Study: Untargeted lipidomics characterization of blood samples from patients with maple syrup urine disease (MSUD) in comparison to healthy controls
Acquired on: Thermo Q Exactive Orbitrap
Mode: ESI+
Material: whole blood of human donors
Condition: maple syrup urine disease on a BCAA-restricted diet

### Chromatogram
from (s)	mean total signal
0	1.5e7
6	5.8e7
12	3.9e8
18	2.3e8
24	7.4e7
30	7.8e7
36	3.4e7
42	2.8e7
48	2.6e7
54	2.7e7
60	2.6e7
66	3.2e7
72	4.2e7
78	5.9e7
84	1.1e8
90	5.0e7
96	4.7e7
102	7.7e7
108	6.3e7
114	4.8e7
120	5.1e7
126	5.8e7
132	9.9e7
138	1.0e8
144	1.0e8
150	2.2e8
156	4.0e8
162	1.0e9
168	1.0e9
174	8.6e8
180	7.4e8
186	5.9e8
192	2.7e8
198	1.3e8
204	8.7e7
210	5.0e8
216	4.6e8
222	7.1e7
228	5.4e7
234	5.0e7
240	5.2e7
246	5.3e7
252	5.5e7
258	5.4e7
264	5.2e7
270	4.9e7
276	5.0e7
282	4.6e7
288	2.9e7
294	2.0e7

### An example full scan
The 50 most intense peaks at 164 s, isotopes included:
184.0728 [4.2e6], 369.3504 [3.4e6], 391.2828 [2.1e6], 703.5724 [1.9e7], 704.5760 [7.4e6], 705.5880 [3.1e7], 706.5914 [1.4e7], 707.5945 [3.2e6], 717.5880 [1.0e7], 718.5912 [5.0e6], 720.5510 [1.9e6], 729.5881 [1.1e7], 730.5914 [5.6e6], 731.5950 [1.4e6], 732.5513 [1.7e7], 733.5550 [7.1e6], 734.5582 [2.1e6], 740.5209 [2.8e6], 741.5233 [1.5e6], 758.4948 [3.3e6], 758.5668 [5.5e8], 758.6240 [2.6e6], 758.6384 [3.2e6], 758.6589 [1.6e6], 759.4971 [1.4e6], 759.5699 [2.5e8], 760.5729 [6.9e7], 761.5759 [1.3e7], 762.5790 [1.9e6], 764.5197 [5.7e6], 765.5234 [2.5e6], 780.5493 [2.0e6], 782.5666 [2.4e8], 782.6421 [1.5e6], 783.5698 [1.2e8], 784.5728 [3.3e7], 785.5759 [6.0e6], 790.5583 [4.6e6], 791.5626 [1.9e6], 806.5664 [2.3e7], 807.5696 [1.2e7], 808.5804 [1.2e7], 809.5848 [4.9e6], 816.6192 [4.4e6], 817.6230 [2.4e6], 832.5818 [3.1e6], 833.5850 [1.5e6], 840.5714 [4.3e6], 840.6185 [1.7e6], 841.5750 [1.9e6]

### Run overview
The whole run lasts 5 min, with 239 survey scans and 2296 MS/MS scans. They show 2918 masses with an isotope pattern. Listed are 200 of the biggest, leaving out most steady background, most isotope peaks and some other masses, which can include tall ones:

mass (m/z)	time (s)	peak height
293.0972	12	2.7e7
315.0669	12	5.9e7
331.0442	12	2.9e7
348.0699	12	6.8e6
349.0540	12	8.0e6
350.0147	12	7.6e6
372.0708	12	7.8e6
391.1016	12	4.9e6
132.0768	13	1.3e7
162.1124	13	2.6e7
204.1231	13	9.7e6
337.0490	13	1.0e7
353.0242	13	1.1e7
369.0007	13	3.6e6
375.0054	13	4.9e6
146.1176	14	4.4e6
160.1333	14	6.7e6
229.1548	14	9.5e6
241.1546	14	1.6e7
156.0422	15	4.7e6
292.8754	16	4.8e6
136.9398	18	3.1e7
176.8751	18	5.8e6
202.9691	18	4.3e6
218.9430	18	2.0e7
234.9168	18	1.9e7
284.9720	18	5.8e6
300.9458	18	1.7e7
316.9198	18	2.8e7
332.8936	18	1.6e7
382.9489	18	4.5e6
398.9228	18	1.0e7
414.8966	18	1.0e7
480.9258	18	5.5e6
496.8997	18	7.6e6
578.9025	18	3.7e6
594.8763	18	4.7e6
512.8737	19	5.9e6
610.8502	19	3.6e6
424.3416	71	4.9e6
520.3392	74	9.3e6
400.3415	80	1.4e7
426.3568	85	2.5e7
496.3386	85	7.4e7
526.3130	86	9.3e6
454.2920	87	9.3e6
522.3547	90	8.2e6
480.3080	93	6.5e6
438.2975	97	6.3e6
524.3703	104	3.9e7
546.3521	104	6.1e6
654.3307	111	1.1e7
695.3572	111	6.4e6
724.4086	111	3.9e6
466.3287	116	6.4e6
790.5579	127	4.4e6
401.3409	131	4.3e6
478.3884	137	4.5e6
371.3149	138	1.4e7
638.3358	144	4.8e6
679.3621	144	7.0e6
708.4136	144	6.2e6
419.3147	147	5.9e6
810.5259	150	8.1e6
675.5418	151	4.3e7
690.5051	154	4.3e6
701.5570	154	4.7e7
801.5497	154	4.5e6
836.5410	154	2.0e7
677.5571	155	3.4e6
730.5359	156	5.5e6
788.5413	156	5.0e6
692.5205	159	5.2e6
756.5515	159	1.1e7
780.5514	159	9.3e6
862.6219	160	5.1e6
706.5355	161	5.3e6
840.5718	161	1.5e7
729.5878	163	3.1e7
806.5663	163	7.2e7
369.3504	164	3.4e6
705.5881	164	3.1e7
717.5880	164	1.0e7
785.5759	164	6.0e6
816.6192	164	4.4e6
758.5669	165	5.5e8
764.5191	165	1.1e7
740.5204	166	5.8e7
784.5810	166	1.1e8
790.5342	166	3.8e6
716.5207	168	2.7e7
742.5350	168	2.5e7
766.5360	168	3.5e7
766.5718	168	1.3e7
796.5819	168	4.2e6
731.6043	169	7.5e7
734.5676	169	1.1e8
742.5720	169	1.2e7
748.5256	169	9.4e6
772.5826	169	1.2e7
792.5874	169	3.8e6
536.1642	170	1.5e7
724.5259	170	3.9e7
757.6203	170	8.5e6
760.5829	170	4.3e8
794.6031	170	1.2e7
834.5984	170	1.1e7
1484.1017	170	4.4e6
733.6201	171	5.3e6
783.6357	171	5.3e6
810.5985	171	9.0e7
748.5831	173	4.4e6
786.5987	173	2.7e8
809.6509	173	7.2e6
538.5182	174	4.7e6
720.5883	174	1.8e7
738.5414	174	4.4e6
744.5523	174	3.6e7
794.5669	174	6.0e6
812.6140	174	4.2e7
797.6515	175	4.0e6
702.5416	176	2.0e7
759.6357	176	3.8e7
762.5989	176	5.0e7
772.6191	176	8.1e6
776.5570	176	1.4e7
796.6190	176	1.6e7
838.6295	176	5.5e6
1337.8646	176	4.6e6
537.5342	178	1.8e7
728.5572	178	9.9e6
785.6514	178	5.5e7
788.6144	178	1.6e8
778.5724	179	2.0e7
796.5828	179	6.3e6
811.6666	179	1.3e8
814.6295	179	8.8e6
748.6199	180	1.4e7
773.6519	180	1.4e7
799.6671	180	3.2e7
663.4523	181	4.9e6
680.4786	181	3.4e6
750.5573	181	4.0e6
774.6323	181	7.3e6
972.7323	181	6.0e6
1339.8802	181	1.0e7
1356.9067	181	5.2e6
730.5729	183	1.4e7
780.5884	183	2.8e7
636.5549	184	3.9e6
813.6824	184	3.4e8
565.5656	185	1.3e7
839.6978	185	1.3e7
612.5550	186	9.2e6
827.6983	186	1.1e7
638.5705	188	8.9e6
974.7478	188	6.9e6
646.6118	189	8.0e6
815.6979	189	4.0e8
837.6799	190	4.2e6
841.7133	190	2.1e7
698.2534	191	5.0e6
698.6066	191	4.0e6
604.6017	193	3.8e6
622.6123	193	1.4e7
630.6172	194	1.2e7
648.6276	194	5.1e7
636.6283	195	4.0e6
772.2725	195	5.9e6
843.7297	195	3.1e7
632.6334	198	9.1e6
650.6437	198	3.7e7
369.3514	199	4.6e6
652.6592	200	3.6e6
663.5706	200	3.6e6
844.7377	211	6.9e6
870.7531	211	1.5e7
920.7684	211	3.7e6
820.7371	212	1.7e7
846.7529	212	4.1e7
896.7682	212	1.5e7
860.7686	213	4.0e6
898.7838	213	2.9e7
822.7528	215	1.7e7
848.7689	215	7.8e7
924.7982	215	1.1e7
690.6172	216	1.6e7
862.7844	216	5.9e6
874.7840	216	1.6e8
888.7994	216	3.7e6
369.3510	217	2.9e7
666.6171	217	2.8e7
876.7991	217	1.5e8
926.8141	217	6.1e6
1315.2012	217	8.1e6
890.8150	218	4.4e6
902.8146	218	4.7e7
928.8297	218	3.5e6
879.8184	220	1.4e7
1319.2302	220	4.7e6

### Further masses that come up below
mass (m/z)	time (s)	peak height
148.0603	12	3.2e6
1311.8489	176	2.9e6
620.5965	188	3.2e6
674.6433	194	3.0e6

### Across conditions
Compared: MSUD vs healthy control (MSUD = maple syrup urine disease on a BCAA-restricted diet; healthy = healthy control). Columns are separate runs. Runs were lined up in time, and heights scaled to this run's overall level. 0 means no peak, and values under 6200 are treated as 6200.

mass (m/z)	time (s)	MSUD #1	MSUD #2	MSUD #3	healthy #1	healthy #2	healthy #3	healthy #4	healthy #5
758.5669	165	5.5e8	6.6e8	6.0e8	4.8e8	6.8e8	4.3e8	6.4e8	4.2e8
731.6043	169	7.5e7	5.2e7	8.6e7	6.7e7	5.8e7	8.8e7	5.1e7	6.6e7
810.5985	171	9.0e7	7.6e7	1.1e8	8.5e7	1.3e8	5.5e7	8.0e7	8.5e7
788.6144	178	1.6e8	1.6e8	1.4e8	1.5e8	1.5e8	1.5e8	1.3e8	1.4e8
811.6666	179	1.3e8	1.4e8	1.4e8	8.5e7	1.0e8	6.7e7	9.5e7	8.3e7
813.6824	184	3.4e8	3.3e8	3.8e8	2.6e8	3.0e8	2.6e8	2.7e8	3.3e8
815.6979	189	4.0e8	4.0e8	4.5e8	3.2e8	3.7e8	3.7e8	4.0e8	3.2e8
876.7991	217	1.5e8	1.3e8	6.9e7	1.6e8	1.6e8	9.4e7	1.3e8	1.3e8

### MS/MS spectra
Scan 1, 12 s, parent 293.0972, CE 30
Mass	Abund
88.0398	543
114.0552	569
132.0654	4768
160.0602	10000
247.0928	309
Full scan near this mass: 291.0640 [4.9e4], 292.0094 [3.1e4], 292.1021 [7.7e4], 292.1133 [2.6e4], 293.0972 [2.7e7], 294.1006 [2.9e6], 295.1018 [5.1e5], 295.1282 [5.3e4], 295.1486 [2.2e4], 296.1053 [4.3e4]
[M+H]+, C10H16N2O8, O=C(O)CN(CCN(CC(=O)O)CC(=O)O)CC(=O)O, EDTA [level 2].
Annotated peaks:
88.0398 C3H6NO2+
114.0552 C5H8NO2+
132.0654 C5H10NO3+
160.0602 C6H10NO4+
247.0928 C9H15N2O6+

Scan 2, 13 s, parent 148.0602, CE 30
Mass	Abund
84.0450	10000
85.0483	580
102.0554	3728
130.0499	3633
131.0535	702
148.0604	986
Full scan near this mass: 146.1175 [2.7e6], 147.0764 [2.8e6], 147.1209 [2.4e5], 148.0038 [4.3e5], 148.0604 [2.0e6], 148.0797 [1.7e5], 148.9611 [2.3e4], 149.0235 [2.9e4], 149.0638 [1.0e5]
glutamic acid, C5H9NO4, [M+H]+, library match (level 2). SMILES NC(CCC(=O)O)C(=O)O.
Annotated peaks:
84.0450 C4H6NO+
102.0554 C4H8NO2+
130.0499 C5H8NO3+
148.0604 C5H10NO4+ precursor

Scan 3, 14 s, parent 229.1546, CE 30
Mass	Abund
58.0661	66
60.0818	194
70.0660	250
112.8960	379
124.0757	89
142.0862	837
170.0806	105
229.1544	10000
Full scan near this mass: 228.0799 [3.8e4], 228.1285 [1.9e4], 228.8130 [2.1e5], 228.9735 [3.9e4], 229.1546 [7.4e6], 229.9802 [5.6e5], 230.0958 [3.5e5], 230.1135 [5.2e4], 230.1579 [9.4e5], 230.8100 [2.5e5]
[M]+ of C11H21N2O3; best candidate, uncertain: Tmap, CC(C(=O)N1CCCC1C(=O)[O-])[N+](C)(C)C.
Annotated peaks:
58.0661 C3H8N+
60.0818 C3H10N+
70.0660 C4H8N+
124.0757 C7H10NO+
142.0862 C7H12NO2+
229.1544 C11H21N2O3+ precursor
Ranked candidates for C11H20N2O3 [M]+:
Tmap, CC(C(=O)N1CCCC1C(=O)[O-])[N+](C)(C)C (0.69)
not listed (0.31)

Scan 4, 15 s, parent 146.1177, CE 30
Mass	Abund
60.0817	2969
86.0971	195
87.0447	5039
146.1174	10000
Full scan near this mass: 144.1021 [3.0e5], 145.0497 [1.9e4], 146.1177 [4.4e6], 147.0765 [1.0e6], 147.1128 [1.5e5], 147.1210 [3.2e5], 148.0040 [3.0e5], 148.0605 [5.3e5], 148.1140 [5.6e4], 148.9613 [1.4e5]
[M]+ of C7H16NO2; best candidate, uncertain: Deoxycarnitine, C[N+](C)(C)CCCC(=O)O.
Annotated peaks:
60.0817 C3H10N+
87.0447 C4H7O2+
146.1174 C7H16NO2+ precursor
Ranked candidates for C7H16NO2 [M]+:
Deoxycarnitine, C[N+](C)(C)CCCC(=O)O (0.67)
Acetylcholine, CC(=O)OCC[N+](C)(C)C (0.16)
not listed (0.17)

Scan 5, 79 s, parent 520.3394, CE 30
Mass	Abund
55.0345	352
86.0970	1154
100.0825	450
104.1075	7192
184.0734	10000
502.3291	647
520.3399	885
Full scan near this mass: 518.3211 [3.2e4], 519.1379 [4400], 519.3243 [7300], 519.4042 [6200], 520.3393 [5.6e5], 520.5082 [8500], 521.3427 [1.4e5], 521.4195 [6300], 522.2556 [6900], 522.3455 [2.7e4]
Fragments are those of a lysophosphatidylcholine. Mass fits LPC 18:2, C26H50NO7P, as [M+H]+. The chain is known only by its carbons and double bonds.
Annotated peaks:
86.0970 C5H12N+
104.1075 C5H14NO+
184.0734 C5H15NO4P+
502.3291 C26H49NO6P+
520.3399 C26H51NO7P+ precursor

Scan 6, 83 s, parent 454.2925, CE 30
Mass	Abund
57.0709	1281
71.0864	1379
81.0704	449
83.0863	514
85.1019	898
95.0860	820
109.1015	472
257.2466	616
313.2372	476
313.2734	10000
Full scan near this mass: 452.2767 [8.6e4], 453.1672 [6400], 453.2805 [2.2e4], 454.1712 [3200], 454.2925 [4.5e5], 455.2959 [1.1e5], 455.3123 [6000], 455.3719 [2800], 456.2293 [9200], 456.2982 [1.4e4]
Lipid: LPE 16:0 (C21H44NO7P, [M+H]+).
Annotated peaks:
57.0709 C4H9+
71.0864 C5H11+
81.0704 C6H9+
83.0863 C6H11+
85.1019 C6H13+
95.0860 C7H11+
109.1015 C8H13+
313.2372 C18H33O4+
313.2734 C19H37O3+

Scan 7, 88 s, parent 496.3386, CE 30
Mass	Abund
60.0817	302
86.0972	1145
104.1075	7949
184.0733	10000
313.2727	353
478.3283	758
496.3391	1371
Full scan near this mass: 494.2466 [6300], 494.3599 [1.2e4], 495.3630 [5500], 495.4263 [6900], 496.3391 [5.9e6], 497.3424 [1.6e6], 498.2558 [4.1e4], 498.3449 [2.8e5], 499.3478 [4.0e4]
[M+H]+ of LPC 16:0, C24H50NO7P (rule-based lipid annotation).
Annotated peaks:
86.0972 C5H12N+
104.1075 C5H14NO+
184.0733 C5H15NO4P+
496.3391 C24H51NO7P+ precursor

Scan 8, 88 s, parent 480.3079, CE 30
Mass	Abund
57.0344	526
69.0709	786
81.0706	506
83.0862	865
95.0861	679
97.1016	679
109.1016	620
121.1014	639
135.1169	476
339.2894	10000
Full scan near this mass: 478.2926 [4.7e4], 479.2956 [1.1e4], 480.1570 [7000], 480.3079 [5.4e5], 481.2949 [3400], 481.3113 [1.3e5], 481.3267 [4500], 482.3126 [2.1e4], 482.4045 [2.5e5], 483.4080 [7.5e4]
Fragments are those of a lysophosphatidylethanolamine. Mass fits LPE 18:1, C23H46NO7P, as [M+H]+.
Annotated peaks:
57.0344 C3H5O+
69.0709 C5H9+
81.0706 C6H9+
83.0862 C6H11+
95.0861 C7H11+
97.1016 C7H13+
109.1016 C8H13+
121.1014 C9H13+
135.1169 C10H15+
339.2894 C21H39O3+

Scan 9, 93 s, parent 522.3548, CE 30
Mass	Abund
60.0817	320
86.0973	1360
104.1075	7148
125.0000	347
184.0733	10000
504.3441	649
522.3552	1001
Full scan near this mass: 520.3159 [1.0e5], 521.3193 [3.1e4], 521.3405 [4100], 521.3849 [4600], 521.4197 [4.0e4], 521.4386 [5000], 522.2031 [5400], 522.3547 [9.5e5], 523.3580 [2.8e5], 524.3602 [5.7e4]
LPC 18:1, C26H52NO7P, [M+H]+; lysophosphatidylcholine by its class-specific fragments.
Annotated peaks:
86.0973 C5H12N+
104.1075 C5H14NO+
184.0733 C5H15NO4P+
522.3552 C26H53NO7P+ precursor

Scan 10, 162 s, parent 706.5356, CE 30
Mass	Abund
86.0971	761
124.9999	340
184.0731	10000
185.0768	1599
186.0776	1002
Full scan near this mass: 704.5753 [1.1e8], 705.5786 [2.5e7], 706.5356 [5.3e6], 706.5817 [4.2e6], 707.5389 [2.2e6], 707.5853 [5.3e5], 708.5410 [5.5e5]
PC 30:0, C38H76NO8P, [M+H]+; phosphatidylcholine by its class-specific fragments. Only the total of carbons and double bonds is known.
Annotated peaks:
86.0971 C5H12N+
184.0731 C5H15NO4P+

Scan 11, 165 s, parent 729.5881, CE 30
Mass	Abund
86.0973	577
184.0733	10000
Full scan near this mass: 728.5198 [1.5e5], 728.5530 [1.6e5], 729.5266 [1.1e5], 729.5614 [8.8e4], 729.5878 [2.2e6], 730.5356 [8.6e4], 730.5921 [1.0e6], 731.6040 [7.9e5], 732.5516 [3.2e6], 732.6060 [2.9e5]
Lipid: SM 36:2;O2 (C41H81N2O6P, [M+H]+).
Annotated peaks:
86.0973 C5H12N+
184.0733 C5H15NO4P+

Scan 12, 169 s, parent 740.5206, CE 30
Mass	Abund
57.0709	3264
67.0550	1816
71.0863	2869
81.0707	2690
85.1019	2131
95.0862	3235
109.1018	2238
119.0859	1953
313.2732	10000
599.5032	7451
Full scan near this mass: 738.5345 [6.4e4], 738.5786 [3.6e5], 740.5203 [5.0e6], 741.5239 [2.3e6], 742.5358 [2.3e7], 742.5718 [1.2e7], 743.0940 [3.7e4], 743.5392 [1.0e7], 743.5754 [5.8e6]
Level 3: PE 36:4 | C41H74NO8P | [M+H]+.
Annotated peaks:
57.0709 C4H9+
67.0550 C5H7+
71.0863 C5H11+
81.0707 C6H9+
85.1019 C6H13+
95.0862 C7H11+
109.1018 C8H13+
119.0859 C9H11+
599.5032 C39H67O4+

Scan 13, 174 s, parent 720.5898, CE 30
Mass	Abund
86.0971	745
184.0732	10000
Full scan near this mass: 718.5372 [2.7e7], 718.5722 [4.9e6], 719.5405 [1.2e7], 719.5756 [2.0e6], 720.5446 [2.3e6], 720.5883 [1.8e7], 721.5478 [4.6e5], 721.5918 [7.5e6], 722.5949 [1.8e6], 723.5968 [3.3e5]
Lipid: PC O-32:0 (C40H82NO7P, [M+H]+).
Annotated peaks:
86.0971 C5H12N+
184.0732 C5H15NO4P+

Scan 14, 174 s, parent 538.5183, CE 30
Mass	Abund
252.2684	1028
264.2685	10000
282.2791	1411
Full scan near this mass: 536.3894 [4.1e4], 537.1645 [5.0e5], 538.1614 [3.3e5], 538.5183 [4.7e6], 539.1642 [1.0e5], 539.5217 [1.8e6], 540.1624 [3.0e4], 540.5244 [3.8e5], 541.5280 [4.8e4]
The fragments point to ceramide: Cer 18:1;O2/16:0, C34H67NO3, [M+H]+. Double-bond positions are not determined.
Annotated peaks:
252.2684 C17H34N+
264.2685 C18H34N+
282.2791 C18H36NO+

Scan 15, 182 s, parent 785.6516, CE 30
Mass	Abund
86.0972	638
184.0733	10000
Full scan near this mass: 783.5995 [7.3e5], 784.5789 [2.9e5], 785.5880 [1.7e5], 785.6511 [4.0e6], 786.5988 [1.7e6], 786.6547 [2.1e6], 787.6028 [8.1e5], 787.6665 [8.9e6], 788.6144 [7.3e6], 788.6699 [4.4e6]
Lipid: SM 40:2;O2 (C45H89N2O6P, [M+H]+).
Annotated peaks:
86.0972 C5H12N+
184.0733 C5H15NO4P+

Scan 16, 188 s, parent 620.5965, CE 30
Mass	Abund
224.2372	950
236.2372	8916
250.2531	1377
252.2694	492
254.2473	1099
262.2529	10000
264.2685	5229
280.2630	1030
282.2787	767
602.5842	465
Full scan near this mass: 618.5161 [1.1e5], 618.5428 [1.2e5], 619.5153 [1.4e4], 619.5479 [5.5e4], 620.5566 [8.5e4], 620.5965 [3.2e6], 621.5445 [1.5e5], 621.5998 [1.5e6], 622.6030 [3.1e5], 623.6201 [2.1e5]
Lipid: Cer 40:2;O2 (C40H77NO3, [M+H]+).
Annotated peaks:
224.2372 C15H30N+
236.2372 C16H30N+
250.2531 C17H32N+
252.2694 C17H34N+
262.2529 C18H32N+
264.2685 C18H34N+

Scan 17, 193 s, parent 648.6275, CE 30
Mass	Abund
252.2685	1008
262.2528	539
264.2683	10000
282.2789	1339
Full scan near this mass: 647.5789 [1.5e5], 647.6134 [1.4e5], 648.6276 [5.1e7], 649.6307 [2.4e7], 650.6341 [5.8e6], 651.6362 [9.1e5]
Lipid: Cer 18:1;O2/24:1 (C42H81NO3, [M+H]+).
Annotated peaks:
252.2685 C17H34N+
262.2528 C18H32N+
282.2789 C18H36NO+

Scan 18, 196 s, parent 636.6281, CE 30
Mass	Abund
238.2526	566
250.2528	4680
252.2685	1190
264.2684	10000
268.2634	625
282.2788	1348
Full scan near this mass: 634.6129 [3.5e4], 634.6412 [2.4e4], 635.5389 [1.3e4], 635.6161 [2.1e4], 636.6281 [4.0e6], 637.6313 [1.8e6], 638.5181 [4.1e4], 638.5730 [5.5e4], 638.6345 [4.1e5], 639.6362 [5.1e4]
[M+H]+ of Cer 41:1;O2, C41H81NO3 (rule-based lipid annotation).
Annotated peaks:
250.2528 C17H32N+
252.2685 C17H34N+
264.2684 C18H34N+
268.2634 C17H34NO+

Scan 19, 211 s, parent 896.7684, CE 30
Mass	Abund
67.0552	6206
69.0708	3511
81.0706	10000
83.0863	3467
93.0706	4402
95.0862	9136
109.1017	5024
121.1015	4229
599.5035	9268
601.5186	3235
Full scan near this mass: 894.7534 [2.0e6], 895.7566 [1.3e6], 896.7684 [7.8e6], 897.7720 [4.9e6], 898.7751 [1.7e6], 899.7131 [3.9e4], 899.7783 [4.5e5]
Level 3: TG 54:6 | C57H98O6 | [M+NH4]+.
Annotated peaks:
67.0552 C5H7+
69.0708 C5H9+
81.0706 C6H9+
83.0863 C6H11+
93.0706 C7H9+
95.0862 C7H11+
109.1017 C8H13+
121.1015 C9H13+
599.5035 C39H67O4+
601.5186 C39H69O4+

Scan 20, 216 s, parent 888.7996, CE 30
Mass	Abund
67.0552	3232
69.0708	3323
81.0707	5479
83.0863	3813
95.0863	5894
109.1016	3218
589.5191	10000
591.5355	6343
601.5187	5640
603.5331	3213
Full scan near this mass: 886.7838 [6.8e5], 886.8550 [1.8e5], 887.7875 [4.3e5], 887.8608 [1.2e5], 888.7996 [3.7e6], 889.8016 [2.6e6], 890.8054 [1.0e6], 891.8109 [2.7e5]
Lipid: TG 53:3 (C56H102O6, [M+NH4]+).
Annotated peaks:
67.0552 C5H7+
69.0708 C5H9+
81.0707 C6H9+
83.0863 C6H11+
95.0863 C7H11+
109.1016 C8H13+
589.5191 C38H69O4+
591.5355 C38H71O4+
601.5187 C39H69O4+

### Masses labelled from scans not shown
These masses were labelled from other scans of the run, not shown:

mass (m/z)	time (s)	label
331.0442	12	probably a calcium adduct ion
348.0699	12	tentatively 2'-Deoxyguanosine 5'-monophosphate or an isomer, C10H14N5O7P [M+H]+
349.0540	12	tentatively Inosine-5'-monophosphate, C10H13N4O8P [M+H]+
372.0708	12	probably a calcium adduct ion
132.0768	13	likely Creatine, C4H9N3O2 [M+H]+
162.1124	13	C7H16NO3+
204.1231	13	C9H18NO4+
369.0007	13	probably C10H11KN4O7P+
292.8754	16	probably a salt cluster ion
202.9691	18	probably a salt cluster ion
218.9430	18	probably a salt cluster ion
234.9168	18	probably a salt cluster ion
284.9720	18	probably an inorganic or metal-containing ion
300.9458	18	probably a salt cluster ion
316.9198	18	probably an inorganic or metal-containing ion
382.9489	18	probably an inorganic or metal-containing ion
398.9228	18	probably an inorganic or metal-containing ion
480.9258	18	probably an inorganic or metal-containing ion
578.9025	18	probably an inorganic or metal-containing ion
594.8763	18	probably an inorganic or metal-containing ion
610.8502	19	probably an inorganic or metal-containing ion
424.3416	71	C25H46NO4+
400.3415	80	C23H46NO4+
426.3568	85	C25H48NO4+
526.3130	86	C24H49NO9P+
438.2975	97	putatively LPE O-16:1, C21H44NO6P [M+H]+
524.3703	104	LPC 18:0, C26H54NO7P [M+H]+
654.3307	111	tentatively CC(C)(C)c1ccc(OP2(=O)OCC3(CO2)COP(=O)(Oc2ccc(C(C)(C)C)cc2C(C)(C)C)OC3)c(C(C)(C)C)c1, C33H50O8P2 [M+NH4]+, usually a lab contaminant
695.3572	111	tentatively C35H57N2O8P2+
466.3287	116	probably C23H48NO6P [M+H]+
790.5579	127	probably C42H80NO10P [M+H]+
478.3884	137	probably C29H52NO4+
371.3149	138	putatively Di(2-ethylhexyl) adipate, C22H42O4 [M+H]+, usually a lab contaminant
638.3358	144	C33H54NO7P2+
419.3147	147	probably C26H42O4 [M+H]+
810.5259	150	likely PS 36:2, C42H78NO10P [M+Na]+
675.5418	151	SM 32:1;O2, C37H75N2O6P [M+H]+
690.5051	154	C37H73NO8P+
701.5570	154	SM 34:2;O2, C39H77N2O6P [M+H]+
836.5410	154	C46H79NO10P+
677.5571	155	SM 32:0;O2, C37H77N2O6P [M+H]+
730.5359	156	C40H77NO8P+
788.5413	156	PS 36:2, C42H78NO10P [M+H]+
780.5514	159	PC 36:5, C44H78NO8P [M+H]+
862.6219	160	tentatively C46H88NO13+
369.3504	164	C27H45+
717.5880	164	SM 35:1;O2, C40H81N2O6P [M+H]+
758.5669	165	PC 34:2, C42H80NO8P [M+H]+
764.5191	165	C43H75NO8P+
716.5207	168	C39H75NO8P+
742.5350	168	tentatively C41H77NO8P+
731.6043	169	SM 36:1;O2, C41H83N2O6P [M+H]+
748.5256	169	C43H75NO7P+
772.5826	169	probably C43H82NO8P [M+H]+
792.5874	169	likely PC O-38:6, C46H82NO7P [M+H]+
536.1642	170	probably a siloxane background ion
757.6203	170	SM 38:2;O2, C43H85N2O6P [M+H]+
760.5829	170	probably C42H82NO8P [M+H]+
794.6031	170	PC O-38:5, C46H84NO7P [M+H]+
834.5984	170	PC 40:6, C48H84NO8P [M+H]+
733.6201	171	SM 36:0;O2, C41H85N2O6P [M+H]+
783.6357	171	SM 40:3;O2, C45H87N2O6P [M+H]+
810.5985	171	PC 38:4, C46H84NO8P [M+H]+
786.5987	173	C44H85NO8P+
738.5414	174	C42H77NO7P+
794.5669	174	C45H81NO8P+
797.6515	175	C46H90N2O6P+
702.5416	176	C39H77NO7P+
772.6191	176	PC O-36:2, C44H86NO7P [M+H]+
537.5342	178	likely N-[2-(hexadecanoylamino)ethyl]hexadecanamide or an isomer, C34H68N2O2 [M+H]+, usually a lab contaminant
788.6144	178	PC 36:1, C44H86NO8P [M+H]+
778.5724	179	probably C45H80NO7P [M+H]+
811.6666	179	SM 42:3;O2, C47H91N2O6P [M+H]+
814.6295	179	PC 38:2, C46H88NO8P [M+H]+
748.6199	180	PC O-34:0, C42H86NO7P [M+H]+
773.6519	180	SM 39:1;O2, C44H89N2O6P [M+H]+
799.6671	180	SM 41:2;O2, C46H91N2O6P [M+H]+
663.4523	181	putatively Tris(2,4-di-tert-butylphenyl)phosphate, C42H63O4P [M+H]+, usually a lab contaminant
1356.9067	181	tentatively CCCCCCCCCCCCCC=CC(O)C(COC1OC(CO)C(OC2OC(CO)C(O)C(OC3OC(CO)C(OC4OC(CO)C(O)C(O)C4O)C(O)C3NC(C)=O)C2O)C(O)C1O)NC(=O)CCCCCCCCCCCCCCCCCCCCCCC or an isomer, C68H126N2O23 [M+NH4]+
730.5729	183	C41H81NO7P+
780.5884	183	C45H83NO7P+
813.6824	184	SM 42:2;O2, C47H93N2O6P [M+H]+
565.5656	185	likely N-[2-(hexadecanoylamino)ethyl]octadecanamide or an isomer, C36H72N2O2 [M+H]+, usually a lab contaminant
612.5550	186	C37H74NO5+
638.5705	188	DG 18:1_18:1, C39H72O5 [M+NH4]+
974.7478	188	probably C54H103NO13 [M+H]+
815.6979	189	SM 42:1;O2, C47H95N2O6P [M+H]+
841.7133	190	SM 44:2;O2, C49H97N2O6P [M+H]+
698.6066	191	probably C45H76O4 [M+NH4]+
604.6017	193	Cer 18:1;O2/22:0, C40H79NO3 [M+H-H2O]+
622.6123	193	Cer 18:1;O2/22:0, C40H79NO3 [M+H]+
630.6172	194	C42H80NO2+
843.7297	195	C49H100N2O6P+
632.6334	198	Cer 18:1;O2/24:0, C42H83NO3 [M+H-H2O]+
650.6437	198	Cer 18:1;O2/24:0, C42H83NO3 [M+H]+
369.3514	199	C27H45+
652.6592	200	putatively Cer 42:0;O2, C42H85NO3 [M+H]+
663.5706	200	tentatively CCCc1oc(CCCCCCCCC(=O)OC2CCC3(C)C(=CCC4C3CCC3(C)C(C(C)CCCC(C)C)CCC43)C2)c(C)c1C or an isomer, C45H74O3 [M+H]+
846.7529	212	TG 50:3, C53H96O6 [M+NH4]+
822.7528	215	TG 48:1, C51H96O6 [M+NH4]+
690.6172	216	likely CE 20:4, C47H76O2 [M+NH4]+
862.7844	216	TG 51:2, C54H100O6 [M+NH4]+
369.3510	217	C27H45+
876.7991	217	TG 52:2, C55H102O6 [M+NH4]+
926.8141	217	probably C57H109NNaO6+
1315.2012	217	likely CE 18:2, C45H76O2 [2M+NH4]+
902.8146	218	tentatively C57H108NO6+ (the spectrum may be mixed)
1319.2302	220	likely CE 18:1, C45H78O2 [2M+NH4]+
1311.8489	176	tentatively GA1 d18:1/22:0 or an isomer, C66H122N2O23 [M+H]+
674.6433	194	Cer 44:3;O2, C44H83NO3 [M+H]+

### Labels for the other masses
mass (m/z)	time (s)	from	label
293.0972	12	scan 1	putatively EDTA, C10H16N2O8 [M+H]+, usually a lab contaminant
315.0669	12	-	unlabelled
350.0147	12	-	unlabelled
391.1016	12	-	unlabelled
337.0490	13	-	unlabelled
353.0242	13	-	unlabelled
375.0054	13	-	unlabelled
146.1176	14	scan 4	tentatively Deoxycarnitine, C7H16NO2 [M]+
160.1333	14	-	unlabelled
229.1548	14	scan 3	tentatively Tmap, C11H21N2O3 [M]+
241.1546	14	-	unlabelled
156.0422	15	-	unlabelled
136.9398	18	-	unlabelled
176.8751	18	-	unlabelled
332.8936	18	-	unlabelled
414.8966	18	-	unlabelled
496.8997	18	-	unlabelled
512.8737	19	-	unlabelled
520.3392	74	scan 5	LPC 18:2, C26H50NO7P [M+H]+
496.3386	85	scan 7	LPC 16:0, C24H50NO7P [M+H]+
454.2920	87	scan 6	LPE 16:0, C21H44NO7P [M+H]+
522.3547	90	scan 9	LPC 18:1, C26H52NO7P [M+H]+
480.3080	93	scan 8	LPE 18:1, C23H46NO7P [M+H]+
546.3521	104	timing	probably [M+Na]+ of the molecule that gives 524.3703 (LPC 18:0)
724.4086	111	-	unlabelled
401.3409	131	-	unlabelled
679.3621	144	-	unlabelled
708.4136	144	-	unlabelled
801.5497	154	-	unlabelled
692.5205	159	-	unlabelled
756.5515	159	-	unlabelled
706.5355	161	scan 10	PC 30:0, C38H76NO8P [M+H]+
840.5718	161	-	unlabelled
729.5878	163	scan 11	SM 36:2;O2, C41H81N2O6P [M+H]+
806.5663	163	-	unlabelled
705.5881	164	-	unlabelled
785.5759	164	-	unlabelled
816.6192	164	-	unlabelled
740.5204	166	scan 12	PE 36:4, C41H74NO8P [M+H]+
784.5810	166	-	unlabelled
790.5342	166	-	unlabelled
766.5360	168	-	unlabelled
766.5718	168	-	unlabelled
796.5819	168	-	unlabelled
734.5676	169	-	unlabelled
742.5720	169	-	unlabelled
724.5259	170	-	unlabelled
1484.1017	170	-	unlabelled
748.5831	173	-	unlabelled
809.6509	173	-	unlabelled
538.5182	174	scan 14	Cer 18:1;O2/16:0, C34H67NO3 [M+H]+
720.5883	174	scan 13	PC O-32:0, C40H82NO7P [M+H]+
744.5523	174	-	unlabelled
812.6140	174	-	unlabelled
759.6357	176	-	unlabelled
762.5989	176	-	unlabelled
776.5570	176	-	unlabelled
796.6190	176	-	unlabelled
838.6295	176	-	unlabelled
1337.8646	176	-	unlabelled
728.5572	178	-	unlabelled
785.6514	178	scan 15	SM 40:2;O2, C45H89N2O6P [M+H]+
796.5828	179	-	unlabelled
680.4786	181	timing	probably [M+NH4]+ of the molecule that gives 663.4523 (putatively Tris(2,4-di-tert-butylphenyl)phosphate), usually a lab contaminant
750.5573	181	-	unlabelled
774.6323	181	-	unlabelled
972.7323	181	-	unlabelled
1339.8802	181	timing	probably [M+H]+ of the molecule that gives 1356.9067 (C68H126N2O23)
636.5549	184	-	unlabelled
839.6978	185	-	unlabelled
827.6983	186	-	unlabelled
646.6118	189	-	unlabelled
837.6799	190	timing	probably [M+Na]+ of the molecule that gives 815.6979 (SM 42:1;O2)
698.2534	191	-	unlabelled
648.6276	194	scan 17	Cer 18:1;O2/24:1, C42H81NO3 [M+H]+
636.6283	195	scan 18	Cer 41:1;O2, C41H81NO3 [M+H]+
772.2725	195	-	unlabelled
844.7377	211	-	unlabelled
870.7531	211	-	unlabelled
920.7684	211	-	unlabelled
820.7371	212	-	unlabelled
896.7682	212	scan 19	TG 54:6, C57H98O6 [M+NH4]+
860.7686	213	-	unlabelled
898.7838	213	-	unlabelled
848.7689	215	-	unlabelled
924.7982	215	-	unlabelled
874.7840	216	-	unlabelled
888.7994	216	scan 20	TG 53:3, C56H102O6 [M+NH4]+
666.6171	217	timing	probably [M+NH4]+ of the molecule that gives 1315.2012 (likely CE 18:2)
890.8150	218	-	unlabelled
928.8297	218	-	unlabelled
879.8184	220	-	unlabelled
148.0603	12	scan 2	putatively glutamic acid, C5H9NO4 [M+H]+
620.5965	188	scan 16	Cer 40:2;O2, C40H77NO3 [M+H]+

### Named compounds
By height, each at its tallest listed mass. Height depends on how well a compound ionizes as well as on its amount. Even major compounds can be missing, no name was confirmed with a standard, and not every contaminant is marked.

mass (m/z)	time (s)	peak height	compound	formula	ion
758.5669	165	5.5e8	PC 34:2	C42H80NO8P	[M+H]+
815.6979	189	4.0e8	SM 42:1;O2	C47H95N2O6P	[M+H]+
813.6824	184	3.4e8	SM 42:2;O2	C47H93N2O6P	[M+H]+
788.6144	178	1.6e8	PC 36:1	C44H86NO8P	[M+H]+
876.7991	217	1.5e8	TG 52:2	C55H102O6	[M+NH4]+
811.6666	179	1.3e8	SM 42:3;O2	C47H91N2O6P	[M+H]+
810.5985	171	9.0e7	PC 38:4	C46H84NO8P	[M+H]+
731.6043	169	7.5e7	SM 36:1;O2	C41H83N2O6P	[M+H]+
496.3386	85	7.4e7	LPC 16:0	C24H50NO7P	[M+H]+
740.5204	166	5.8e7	PE 36:4	C41H74NO8P	[M+H]+
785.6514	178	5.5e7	SM 40:2;O2	C45H89N2O6P	[M+H]+
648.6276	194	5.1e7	Cer 18:1;O2/24:1	C42H81NO3	[M+H]+
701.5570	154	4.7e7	SM 34:2;O2	C39H77N2O6P	[M+H]+
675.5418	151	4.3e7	SM 32:1;O2	C37H75N2O6P	[M+H]+
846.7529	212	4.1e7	TG 50:3	C53H96O6	[M+NH4]+
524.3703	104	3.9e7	LPC 18:0	C26H54NO7P	[M+H]+
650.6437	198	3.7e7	Cer 18:1;O2/24:0	C42H83NO3	[M+H]+
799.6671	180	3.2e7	SM 41:2;O2	C46H91N2O6P	[M+H]+
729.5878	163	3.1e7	SM 36:2;O2	C41H81N2O6P	[M+H]+
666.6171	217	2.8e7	likely CE 18:2	C45H76O2	probably [M+NH4]+
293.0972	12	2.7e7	putatively EDTA, usually a lab contaminant	C10H16N2O8	[M+H]+
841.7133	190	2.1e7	SM 44:2;O2	C49H97N2O6P	[M+H]+
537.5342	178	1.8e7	likely N-[2-(hexadecanoylamino)ethyl]hexadecanamide or an isomer, usually a lab contaminant	C34H68N2O2	[M+H]+
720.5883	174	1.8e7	PC O-32:0	C40H82NO7P	[M+H]+
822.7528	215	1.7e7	TG 48:1	C51H96O6	[M+NH4]+
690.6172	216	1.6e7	likely CE 20:4	C47H76O2	[M+NH4]+
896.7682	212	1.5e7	TG 54:6	C57H98O6	[M+NH4]+
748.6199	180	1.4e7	PC O-34:0	C42H86NO7P	[M+H]+
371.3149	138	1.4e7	putatively Di(2-ethylhexyl) adipate, usually a lab contaminant	C22H42O4	[M+H]+
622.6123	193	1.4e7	Cer 18:1;O2/22:0	C40H79NO3	[M+H]+
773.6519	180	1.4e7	SM 39:1;O2	C44H89N2O6P	[M+H]+
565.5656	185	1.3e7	likely N-[2-(hexadecanoylamino)ethyl]octadecanamide or an isomer, usually a lab contaminant	C36H72N2O2	[M+H]+
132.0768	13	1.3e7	likely Creatine	C4H9N3O2	[M+H]+
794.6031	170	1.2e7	PC O-38:5	C46H84NO7P	[M+H]+
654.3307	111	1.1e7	tentatively CC(C)(C)c1ccc(OP2(=O)OCC3(CO2)COP(=O)(Oc2ccc(C(C)(C)C)cc2C(C)(C)C)OC3)c(C(C)(C)C)c1, usually a lab contaminant	C33H50O8P2	[M+NH4]+
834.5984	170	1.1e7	PC 40:6	C48H84NO8P	[M+H]+
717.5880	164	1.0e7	SM 35:1;O2	C40H81N2O6P	[M+H]+
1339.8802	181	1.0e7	tentatively CCCCCCCCCCCCCC=CC(O)C(COC1OC(CO)C(OC2OC(CO)C(O)C(OC3OC(CO)C(OC4OC(CO)C(O)C(O)C4O)C(O)C3NC(C)=O)C2O)C(O)C1O)NC(=O)CCCCCCCCCCCCCCCCCCCCCCC or an isomer	C68H126N2O23	probably [M+H]+
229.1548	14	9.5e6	tentatively Tmap	C11H21N2O3	[M]+
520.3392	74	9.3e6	LPC 18:2	C26H50NO7P	[M+H]+
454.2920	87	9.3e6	LPE 16:0	C21H44NO7P	[M+H]+
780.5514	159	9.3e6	PC 36:5	C44H78NO8P	[M+H]+
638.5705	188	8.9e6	DG 18:1_18:1	C39H72O5	[M+NH4]+
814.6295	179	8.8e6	PC 38:2	C46H88NO8P	[M+H]+
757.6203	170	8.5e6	SM 38:2;O2	C43H85N2O6P	[M+H]+
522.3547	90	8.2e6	LPC 18:1	C26H52NO7P	[M+H]+
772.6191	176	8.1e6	PC O-36:2	C44H86NO7P	[M+H]+
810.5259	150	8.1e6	likely PS 36:2	C42H78NO10P	[M+Na]+
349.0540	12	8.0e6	tentatively Inosine-5'-monophosphate	C10H13N4O8P	[M+H]+
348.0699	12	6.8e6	tentatively 2'-Deoxyguanosine 5'-monophosphate or an isomer	C10H14N5O7P	[M+H]+
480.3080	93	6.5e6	LPE 18:1	C23H46NO7P	[M+H]+
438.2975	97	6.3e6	putatively LPE O-16:1	C21H44NO6P	[M+H]+
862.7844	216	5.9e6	TG 51:2	C54H100O6	[M+NH4]+
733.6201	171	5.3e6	SM 36:0;O2	C41H85N2O6P	[M+H]+
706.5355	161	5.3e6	PC 30:0	C38H76NO8P	[M+H]+
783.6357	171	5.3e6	SM 40:3;O2	C45H87N2O6P	[M+H]+
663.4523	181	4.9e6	putatively Tris(2,4-di-tert-butylphenyl)phosphate, usually a lab contaminant	C42H63O4P	[M+H]+
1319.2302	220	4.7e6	likely CE 18:1	C45H78O2	[2M+NH4]+
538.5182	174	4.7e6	Cer 18:1;O2/16:0	C34H67NO3	[M+H]+
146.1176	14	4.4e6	tentatively Deoxycarnitine	C7H16NO2	[M]+
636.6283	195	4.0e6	Cer 41:1;O2	C41H81NO3	[M+H]+
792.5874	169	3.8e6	likely PC O-38:6	C46H82NO7P	[M+H]+
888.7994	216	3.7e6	TG 53:3	C56H102O6	[M+NH4]+
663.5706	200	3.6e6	tentatively CCCc1oc(CCCCCCCCC(=O)OC2CCC3(C)C(=CCC4C3CCC3(C)C(C(C)CCCC(C)C)CCC43)C2)c(C)c1C or an isomer	C45H74O3	[M+H]+
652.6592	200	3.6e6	putatively Cer 42:0;O2	C42H85NO3	[M+H]+
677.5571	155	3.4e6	SM 32:0;O2	C37H77N2O6P	[M+H]+
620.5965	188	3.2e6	Cer 40:2;O2	C40H77NO3	[M+H]+
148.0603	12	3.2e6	putatively glutamic acid	C5H9NO4	[M+H]+
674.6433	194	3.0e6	Cer 44:3;O2	C44H83NO3	[M+H]+
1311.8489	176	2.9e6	tentatively GA1 d18:1/22:0 or an isomer	C66H122N2O23	[M+H]+

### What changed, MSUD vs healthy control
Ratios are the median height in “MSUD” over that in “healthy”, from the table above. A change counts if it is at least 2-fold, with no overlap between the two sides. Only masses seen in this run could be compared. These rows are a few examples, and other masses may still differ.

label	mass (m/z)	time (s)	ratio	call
SM 42:3;O2, C47H91N2O6P [M+H]+	811.6666	179	1.6	no clear change
SM 42:2;O2, C47H93N2O6P [M+H]+	813.6824	184	1.3	no clear change
PC 34:2, C42H80NO8P [M+H]+	758.5669	165	1.2	no clear change
SM 36:1;O2, C41H83N2O6P [M+H]+	731.6043	169	1.1	no clear change
SM 42:1;O2, C47H95N2O6P [M+H]+	815.6979	189	1.1	no clear change
PC 36:1, C44H86NO8P [M+H]+	788.6144	178	1.1	no clear change
PC 38:4, C46H84NO8P [M+H]+	810.5985	171	1.1	no clear change
TG 52:2, C55H102O6 [M+NH4]+	876.7991	217	1	no clear change